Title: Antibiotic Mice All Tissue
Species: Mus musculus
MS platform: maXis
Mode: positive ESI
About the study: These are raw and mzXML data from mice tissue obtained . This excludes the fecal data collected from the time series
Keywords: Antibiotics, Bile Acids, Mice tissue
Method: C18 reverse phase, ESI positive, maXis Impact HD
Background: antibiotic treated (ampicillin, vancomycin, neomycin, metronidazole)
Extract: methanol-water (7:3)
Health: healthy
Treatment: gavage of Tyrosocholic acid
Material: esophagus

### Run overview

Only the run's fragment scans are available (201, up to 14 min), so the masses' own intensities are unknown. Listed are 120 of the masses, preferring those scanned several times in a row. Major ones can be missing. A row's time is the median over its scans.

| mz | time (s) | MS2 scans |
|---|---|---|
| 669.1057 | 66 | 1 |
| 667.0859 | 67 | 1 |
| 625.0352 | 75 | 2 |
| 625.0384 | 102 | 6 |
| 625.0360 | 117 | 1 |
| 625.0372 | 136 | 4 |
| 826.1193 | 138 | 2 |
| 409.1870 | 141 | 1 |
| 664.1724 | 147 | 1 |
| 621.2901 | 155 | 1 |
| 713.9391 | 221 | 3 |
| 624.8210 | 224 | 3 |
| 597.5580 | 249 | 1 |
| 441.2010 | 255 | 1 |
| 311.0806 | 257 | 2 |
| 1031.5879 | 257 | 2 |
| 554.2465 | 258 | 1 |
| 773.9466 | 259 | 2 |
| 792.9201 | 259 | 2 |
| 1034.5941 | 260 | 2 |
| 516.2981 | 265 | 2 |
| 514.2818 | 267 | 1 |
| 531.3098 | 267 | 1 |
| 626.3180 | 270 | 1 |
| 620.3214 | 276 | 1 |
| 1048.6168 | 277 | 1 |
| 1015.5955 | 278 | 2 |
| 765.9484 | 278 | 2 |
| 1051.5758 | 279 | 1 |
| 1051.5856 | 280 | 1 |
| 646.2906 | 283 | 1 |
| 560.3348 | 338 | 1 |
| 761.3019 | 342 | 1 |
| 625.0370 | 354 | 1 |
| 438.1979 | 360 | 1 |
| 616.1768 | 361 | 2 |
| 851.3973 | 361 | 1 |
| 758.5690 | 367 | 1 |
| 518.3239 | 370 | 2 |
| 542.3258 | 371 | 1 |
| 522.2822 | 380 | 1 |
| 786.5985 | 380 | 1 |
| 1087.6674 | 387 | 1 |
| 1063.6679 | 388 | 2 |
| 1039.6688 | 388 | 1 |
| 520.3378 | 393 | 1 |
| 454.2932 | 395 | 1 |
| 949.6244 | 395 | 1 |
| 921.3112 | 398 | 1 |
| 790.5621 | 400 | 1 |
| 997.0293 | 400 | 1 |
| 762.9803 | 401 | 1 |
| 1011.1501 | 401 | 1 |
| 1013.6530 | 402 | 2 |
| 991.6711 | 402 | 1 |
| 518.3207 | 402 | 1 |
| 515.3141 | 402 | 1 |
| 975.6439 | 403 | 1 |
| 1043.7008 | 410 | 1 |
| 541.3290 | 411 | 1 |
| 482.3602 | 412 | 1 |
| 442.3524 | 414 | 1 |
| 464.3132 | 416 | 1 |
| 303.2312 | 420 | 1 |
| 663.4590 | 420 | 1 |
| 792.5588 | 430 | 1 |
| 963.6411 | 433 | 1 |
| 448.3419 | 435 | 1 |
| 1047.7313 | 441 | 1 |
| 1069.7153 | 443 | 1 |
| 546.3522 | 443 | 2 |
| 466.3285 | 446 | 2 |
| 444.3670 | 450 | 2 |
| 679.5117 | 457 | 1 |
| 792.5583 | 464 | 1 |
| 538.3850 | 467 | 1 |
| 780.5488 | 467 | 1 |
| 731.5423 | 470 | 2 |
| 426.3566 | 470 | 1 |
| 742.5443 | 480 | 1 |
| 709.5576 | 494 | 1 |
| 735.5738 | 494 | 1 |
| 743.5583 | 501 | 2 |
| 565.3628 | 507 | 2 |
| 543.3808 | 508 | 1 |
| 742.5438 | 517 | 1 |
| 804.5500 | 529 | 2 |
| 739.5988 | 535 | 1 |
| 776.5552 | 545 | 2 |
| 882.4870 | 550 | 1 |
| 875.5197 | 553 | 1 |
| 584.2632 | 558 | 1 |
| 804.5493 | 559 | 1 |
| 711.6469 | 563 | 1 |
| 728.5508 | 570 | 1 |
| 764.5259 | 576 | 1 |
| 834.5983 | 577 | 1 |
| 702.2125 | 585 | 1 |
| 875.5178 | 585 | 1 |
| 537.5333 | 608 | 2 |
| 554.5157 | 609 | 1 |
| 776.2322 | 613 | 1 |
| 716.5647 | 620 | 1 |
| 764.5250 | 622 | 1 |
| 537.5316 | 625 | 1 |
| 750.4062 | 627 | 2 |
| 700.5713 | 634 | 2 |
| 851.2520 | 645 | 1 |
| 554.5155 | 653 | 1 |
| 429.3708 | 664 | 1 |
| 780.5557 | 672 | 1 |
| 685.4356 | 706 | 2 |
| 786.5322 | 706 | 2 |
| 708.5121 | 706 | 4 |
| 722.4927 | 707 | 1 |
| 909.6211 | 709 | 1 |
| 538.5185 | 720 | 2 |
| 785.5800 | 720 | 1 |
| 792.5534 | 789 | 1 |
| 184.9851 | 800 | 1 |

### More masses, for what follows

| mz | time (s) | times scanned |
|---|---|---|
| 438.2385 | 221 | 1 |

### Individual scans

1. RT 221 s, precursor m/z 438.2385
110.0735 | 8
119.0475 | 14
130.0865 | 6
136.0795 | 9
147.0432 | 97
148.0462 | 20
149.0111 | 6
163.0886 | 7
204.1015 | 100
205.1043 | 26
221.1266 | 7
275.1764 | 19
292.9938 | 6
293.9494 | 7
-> Likely Dicoumaroyl Spermidine, O=C(C=Cc1ccc(O)cc1)NCCCCNCCCNC(=O)C=Cc1ccc(O)cc1 (C25H31N3O4, [M+H]+).
Candidates for C25H31N3O4 [M+H]+, with the chance of each:
- Dicoumaroyl Spermidine, O=C(C=Cc1ccc(O)cc1)NCCCCNCCCNC(=O)C=Cc1ccc(O)cc1 (0.74)
- O=C1CC(c2ccc(O)cc2)NCCCN(C(=O)C=Cc2ccc(O)cc2)CCCCN1 (0.07)
- none of these (0.19)
Peak formulas, by exact mass:
- 130.0865 = C6H12NO2+
- 147.0432 = C9H7O2+ coumaroyl acylium
- 204.1015 = C12H14NO2+
- 221.1266 = C12H17N2O2+

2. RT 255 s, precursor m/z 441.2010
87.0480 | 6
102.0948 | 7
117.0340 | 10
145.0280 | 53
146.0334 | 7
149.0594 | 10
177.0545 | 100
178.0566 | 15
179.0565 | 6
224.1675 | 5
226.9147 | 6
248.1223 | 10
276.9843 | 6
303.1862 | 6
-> Likely Diferuloyl putrescine, COc1cc(C=CC(=O)NCCCCNC(=O)C=Cc2ccc(O)c(OC)c2)ccc1O (C24H28N2O6, [M+H]+). Likely class: Cinnamic acids and derivatives.
Candidates for C24H28N2O6 [M+H]+, with the chance of each:
- Diferuloyl putrescine, COc1cc(C=CC(=O)NCCCCNC(=O)C=Cc2ccc(O)c(OC)c2)ccc1O (0.88)
- none of these (0.12)
Peak formulas, by exact mass:
- 117.0340 = C8H5O+
- 145.0280 = C9H5O2+
- 149.0594 = C9H9O2+
- 177.0545 = C10H9O3+ feruloyl acylium
- 303.1862 = C21H23N2+ loss of C3H6O6

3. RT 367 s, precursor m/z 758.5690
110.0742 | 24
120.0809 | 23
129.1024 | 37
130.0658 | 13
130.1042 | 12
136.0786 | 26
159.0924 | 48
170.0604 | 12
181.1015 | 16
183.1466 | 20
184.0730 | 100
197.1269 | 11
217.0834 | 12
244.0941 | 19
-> PC 34:2, C42H80NO8P, [M+H]+; phosphatidylcholine by its class-specific fragments.
Peak formulas, by exact mass:
- 120.0809 = C8H10N+
- 130.0658 = C9H8N+
- 170.0604 = C11H8NO+
- 181.1015 = C14H13+
- 217.0834 = C6H18O6P+

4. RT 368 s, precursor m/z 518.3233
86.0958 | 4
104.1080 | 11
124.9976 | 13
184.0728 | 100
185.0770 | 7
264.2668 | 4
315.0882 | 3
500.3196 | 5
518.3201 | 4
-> LPC 18:3, C26H48NO7P, [M+H]+; lysophosphatidylcholine by its class-specific fragments.

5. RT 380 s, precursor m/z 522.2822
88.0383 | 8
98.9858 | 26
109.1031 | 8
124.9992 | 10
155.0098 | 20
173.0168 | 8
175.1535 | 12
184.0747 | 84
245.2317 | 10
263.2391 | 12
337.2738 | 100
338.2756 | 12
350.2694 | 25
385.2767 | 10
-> Tentatively the lipid LPS 18:2 (C24H44NO9P, [M+H]+).
Peak formulas, by exact mass:
- 88.0383 = C3H6NO2+
- 124.9992 = C2H6O4P+
- 155.0098 = C3H8O5P+
- 337.2738 = C21H37O3+ loss of C3H8NO6P
- 350.2694 = C21H36NO3+ loss of C3H9O6P

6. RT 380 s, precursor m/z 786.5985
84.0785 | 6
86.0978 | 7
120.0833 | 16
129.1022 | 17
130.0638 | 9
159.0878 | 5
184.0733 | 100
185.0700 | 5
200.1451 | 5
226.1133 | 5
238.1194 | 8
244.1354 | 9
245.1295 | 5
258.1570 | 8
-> [M+H]+ of PC 36:2, C44H84NO8P (rule-based lipid annotation).
Peak formulas, by exact mass:
- 130.0638 = C9H8N+
- 238.1194 = C9H21NO4P+
- 245.1295 = C12H22O3P+

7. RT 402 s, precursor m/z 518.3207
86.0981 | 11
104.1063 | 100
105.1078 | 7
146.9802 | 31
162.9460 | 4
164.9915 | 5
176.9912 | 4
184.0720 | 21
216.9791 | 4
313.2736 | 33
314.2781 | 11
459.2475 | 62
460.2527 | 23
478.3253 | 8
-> C24H50NO7P, [M+Na]+: LPC 16:0 or an isomer (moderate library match). (lysophosphatidylcholine).
Peak formulas, by exact mass:
- 104.1063 = C5H14NO+
- 146.9802 = C2H5NaO4P+
- 176.9912 = C3H7NaO5P+
- 313.2736 = C19H37O3+
- 459.2475 = C21H41NaO7P+ loss of C3H9N

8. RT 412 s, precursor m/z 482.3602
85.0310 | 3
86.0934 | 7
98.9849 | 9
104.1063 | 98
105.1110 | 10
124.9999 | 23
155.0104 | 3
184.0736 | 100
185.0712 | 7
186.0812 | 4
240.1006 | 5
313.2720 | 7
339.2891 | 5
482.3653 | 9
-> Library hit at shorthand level: LPC O-16:0 | C24H52NO6P | [M+H]+. (ether lysophosphatidylcholine).
Peak formulas, by exact mass:
- 98.9849 = H4O4P+
- 104.1063 = C5H14NO+
- 124.9999 = C2H6O4P+

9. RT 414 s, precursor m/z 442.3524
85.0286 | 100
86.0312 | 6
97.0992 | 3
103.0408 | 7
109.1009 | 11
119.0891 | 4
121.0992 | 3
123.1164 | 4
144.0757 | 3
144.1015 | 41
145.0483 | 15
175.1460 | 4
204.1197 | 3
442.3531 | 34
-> Fragments are those of a acylcarnitine. Mass fits CAR 18:1;O, C25H47NO5, as [M+H]+. Only the carbons, unsaturation and extra oxygens of the chain are known.
Peak formulas, by exact mass:
- 85.0286 = C4H5O2+
- 109.1009 = C8H13+
- 123.1164 = C9H15+
- 144.1015 = C7H14NO2+
- 145.0483 = C6H9O4+
- 442.3531 = precursor

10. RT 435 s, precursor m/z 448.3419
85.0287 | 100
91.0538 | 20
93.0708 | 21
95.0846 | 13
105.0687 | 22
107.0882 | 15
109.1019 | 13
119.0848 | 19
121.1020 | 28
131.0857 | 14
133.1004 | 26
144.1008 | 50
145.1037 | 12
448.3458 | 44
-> Level 3: C27H45NO4 | [M+H]+ | CAR 20:4 or isomer. Belongs to acylcarnitine.
Peak formulas, by exact mass:
- 85.0287 = C4H5O2+
- 91.0538 = C7H7+
- 93.0708 = C7H9+
- 95.0846 = C7H11+
- 105.0687 = C8H9+
- 109.1019 = C8H13+
- 119.0848 = C9H11+
- 121.1020 = C9H13+
- 131.0857 = C10H11+
- 133.1004 = C10H13+
- 144.1008 = C7H14NO2+
- 448.3458 = precursor

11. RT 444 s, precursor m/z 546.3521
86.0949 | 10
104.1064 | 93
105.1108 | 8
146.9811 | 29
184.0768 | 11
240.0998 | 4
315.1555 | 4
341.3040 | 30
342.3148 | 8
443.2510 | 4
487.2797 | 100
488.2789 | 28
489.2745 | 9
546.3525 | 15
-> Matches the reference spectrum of LPC 18:0: C26H54NO7P, ion [M+Na]+. (lysophosphatidylcholine).
Peak formulas, by exact mass:
- 86.0949 = C5H12N+
- 104.1064 = C5H14NO+
- 146.9811 = C2H5NaO4P+
- 341.3040 = C21H41O3+
- 487.2797 = C23H45NaO7P+ loss of C3H9N
- 546.3525 = precursor

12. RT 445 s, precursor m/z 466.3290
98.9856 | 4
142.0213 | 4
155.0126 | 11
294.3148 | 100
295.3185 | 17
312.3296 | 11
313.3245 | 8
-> LPE O-18:1, C23H48NO6P, [M+H]+ (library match). Class: ether lysophosphatidylethanolamine.
Peak formulas, by exact mass:
- 294.3148 = C20H40N+ loss of C3H9O6P

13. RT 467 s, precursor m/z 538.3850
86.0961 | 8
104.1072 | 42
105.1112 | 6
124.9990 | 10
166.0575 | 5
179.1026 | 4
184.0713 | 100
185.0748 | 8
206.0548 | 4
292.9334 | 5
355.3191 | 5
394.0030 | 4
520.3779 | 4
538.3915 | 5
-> Level 3: LPC 19:0 | C27H56NO7P | [M+H]+.
Peak formulas, by exact mass:
- 86.0961 = C5H12N+
- 104.1072 = C5H14NO+
- 124.9990 = C2H6O4P+
- 355.3191 = C22H43O3+ loss of C5H14NO4P

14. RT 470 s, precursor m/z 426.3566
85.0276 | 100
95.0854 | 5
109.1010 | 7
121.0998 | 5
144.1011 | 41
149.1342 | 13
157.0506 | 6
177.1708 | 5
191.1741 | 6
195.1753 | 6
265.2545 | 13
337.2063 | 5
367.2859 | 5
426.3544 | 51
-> Level 3: CAR 18:1 | C25H47NO4 | [M+H]+.
Peak formulas, by exact mass:
- 85.0276 = C4H5O2+
- 95.0854 = C7H11+
- 109.1010 = C8H13+
- 121.0998 = C9H13+
- 144.1011 = C7H14NO2+
- 367.2859 = C22H39O4+ loss of C3H9N
- 426.3544 = precursor

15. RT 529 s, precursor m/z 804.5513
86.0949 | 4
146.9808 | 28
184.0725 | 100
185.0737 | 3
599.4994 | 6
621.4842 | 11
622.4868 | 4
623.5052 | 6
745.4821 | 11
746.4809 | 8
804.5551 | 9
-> [M+H]+ of PC 38:7, C46H78NO8P.
Peak formulas, by exact mass:
- 86.0949 = C5H12N+
- 599.4994 = C39H67O4+
- 745.4821 = C43H70O8P+ loss of C3H9N
- 804.5551 = precursor

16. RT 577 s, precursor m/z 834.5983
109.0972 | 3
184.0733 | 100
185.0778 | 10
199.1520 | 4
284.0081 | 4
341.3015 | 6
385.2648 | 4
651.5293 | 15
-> Fragments are those of a phosphatidylcholine. Mass fits PC 40:6, C48H84NO8P, as [M+H]+. Only the total of carbons and double bonds is known.
Peak formulas, by exact mass:
- 341.3015 = C21H41O3+

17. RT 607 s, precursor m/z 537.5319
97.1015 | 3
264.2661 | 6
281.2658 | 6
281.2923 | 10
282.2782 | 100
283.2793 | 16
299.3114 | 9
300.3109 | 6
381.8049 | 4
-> Likely N-[2-(hexadecanoylamino)ethyl]hexadecanamide, CCCCCCCCCCCCCCCC(=O)NCCNC(=O)CCCCCCCCCCCCCCC or a close isomer (C34H68N2O2, [M+H]+).
Peak formulas, by exact mass:
- 264.2661 = C18H34N+
- 281.2923 = C18H37N2+
- 282.2782 = C18H36NO+

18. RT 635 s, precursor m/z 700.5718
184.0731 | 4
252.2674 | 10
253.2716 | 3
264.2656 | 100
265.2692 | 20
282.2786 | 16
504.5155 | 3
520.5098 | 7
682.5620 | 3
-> Fragments are those of a hexosylceramide. Mass fits HexCer 18:1;O2/16:0, C40H77NO8, as [M+H]+.
Peak formulas, by exact mass:
- 252.2674 = C17H34N+
- 282.2786 = C18H36NO+
- 520.5098 = C34H66NO2+ loss of C6H12O6

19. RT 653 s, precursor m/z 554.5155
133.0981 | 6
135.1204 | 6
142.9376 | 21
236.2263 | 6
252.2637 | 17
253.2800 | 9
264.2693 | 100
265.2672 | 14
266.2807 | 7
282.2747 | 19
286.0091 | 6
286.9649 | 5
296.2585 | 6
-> Tentatively the lipid Cer 34:1;O3 (C34H67NO4, [M+H]+).
Peak formulas, by exact mass:
- 264.2693 = C18H34N+
- 296.2585 = C18H34NO2+

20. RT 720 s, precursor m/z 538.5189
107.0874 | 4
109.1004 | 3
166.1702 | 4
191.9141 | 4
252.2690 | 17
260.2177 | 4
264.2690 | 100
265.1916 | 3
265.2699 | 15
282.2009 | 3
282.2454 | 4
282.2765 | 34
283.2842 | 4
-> Cer 18:1;O2/16:0, C34H67NO3, [M+H]+; ceramide by its class-specific fragments.
Peak formulas, by exact mass:
- 252.2690 = C17H34N+
- 264.2690 = C18H34N+
- 282.2765 = C18H36NO+

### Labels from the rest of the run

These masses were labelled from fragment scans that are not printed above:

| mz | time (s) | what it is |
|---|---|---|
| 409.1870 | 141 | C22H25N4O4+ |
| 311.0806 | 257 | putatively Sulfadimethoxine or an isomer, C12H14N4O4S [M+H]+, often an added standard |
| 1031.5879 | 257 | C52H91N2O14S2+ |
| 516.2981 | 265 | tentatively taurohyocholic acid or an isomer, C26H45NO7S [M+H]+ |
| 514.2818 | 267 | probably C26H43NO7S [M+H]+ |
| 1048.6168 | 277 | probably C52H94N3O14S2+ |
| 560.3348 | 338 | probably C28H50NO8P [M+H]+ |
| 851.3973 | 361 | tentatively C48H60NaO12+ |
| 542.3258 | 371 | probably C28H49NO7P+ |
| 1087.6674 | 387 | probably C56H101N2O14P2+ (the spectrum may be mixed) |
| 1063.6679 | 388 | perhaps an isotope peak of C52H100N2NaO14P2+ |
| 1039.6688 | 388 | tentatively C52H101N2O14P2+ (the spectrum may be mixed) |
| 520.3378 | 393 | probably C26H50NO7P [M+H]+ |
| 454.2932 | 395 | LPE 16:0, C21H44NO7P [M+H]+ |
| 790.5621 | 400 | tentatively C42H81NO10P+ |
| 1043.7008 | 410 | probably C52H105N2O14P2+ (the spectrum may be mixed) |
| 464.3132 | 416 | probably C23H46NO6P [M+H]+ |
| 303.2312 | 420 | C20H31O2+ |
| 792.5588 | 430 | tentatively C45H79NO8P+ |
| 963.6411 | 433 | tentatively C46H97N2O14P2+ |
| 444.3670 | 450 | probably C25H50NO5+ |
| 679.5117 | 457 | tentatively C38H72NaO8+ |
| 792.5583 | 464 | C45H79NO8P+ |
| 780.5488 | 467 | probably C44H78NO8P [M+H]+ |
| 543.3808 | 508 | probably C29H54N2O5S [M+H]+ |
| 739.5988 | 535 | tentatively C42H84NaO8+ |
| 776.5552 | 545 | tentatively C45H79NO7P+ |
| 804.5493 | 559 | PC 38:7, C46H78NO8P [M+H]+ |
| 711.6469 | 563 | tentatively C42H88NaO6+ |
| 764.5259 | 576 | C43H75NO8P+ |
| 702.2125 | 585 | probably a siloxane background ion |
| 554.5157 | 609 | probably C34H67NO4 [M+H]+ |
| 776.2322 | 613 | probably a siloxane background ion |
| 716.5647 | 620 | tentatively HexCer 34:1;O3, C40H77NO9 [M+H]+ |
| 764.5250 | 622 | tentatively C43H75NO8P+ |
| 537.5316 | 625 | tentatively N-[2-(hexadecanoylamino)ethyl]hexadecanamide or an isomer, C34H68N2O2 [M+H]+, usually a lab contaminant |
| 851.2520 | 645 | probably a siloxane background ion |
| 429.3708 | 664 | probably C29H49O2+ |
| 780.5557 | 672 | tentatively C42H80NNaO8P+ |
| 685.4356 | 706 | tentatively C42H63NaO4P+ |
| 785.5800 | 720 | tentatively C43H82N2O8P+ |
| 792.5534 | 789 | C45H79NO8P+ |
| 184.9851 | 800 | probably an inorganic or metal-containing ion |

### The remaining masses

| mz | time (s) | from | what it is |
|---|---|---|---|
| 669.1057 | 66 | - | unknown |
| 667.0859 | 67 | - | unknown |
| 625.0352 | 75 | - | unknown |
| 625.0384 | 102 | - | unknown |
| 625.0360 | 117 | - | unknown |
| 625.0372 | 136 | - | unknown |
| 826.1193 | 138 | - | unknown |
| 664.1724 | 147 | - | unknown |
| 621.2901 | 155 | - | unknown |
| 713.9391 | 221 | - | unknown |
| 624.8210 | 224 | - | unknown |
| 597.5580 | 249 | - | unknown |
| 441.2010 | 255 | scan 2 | likely Diferuloyl putrescine, C24H28N2O6 [M+H]+ |
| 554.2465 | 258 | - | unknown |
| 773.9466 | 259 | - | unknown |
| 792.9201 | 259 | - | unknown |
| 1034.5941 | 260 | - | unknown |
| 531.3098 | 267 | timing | probably [M+NH4]+ of the molecule that gives 514.2818 (C26H43NO7S) |
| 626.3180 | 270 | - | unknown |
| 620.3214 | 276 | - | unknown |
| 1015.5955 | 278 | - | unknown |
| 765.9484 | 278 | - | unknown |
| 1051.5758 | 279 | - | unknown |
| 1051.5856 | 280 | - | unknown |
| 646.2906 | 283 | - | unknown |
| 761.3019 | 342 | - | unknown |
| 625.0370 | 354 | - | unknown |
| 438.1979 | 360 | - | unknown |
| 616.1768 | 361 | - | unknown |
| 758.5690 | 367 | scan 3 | PC 34:2, C42H80NO8P [M+H]+ |
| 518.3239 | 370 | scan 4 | LPC 18:3, C26H48NO7P [M+H]+ |
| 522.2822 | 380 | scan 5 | tentatively LPS 18:2, C24H44NO9P [M+H]+ |
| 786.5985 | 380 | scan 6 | PC 36:2, C44H84NO8P [M+H]+ |
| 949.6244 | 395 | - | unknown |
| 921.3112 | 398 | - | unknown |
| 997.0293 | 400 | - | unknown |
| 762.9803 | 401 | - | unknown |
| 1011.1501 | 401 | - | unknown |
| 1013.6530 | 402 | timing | probably [2M+Na]+ of the molecule that gives 518.3207 (tentatively LPC 16:0 or an isomer) |
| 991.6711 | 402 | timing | probably [2M+H]+ of the molecule that gives 518.3207 (tentatively LPC 16:0 or an isomer) |
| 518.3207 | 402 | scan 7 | tentatively LPC 16:0 or an isomer, C24H50NO7P [M+Na]+ |
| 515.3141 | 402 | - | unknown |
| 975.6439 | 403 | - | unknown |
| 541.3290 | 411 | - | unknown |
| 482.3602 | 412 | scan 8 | putatively LPC O-16:0, C24H52NO6P [M+H]+ |
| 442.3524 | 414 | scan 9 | CAR 18:1;O, C25H47NO5 [M+H]+ |
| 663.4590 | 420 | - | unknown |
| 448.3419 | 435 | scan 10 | tentatively CAR 20:4 or an isomer, C27H45NO4 [M+H]+ |
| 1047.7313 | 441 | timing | probably [2M+H]+ of the molecule that gives 546.3522 (putatively LPC 18:0) |
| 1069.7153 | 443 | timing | probably [2M+Na]+ of the molecule that gives 546.3522 (putatively LPC 18:0) |
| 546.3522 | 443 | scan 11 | putatively LPC 18:0, C26H54NO7P [M+Na]+ |
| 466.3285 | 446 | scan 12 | putatively LPE O-18:1, C23H48NO6P [M+H]+ |
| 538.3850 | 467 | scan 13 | LPC 19:0, C27H56NO7P [M+H]+ |
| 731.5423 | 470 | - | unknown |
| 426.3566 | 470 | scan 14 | CAR 18:1, C25H47NO4 [M+H]+ |
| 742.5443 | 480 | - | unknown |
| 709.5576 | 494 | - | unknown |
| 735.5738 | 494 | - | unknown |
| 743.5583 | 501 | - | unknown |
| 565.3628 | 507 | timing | probably [M+Na]+ of the molecule that gives 543.3808 (C29H54N2O5S) |
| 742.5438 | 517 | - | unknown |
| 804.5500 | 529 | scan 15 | PC 38:7, C46H78NO8P [M+H]+ |
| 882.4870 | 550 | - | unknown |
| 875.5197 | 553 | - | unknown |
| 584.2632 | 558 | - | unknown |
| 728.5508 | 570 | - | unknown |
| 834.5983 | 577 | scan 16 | PC 40:6, C48H84NO8P [M+H]+ |
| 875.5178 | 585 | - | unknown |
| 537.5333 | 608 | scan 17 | likely N-[2-(hexadecanoylamino)ethyl]hexadecanamide or an isomer, C34H68N2O2 [M+H]+, usually a lab contaminant |
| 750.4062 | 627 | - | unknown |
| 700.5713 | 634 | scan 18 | HexCer 18:1;O2/16:0, C40H77NO8 [M+H]+ |
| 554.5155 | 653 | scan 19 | tentatively Cer 34:1;O3, C34H67NO4 [M+H]+ |
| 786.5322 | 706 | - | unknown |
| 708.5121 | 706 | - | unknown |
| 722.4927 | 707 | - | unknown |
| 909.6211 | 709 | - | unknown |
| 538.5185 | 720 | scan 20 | Cer 18:1;O2/16:0, C34H67NO3 [M+H]+ |
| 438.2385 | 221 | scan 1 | likely Dicoumaroyl Spermidine, C25H31N3O4 [M+H]+ |

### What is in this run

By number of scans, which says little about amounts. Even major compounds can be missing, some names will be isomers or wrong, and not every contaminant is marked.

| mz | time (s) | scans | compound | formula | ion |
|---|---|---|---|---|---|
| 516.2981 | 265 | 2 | tentatively taurohyocholic acid or an isomer | C26H45NO7S | [M+H]+ |
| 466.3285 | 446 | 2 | putatively LPE O-18:1 | C23H48NO6P | [M+H]+ |
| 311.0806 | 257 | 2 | putatively Sulfadimethoxine or an isomer, often an added standard | C12H14N4O4S | [M+H]+ |
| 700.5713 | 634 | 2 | HexCer 18:1;O2/16:0 | C40H77NO8 | [M+H]+ |
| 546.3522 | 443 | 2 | putatively LPC 18:0 | C26H54NO7P | [M+Na]+ |
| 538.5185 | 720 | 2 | Cer 18:1;O2/16:0 | C34H67NO3 | [M+H]+ |
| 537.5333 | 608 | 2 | likely N-[2-(hexadecanoylamino)ethyl]hexadecanamide or an isomer, usually a lab contaminant | C34H68N2O2 | [M+H]+ |
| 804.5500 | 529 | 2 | PC 38:7 | C46H78NO8P | [M+H]+ |
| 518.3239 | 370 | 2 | LPC 18:3 | C26H48NO7P | [M+H]+ |
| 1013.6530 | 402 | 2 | tentatively LPC 16:0 or an isomer | C24H50NO7P | probably [2M+Na]+ |
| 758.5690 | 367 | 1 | PC 34:2 | C42H80NO8P | [M+H]+ |
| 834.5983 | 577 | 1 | PC 40:6 | C48H84NO8P | [M+H]+ |
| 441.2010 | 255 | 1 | likely Diferuloyl putrescine | C24H28N2O6 | [M+H]+ |
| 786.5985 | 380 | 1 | PC 36:2 | C44H84NO8P | [M+H]+ |
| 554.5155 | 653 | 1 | tentatively Cer 34:1;O3 | C34H67NO4 | [M+H]+ |
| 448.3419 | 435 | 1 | tentatively CAR 20:4 or an isomer | C27H45NO4 | [M+H]+ |
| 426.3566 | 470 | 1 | CAR 18:1 | C25H47NO4 | [M+H]+ |
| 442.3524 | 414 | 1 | CAR 18:1;O | C25H47NO5 | [M+H]+ |
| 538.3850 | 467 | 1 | LPC 19:0 | C27H56NO7P | [M+H]+ |
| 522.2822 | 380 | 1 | tentatively LPS 18:2 | C24H44NO9P | [M+H]+ |
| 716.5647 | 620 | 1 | tentatively HexCer 34:1;O3 | C40H77NO9 | [M+H]+ |
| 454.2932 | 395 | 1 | LPE 16:0 | C21H44NO7P | [M+H]+ |
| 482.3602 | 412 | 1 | putatively LPC O-16:0 | C24H52NO6P | [M+H]+ |
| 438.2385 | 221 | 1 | likely Dicoumaroyl Spermidine | C25H31N3O4 | [M+H]+ |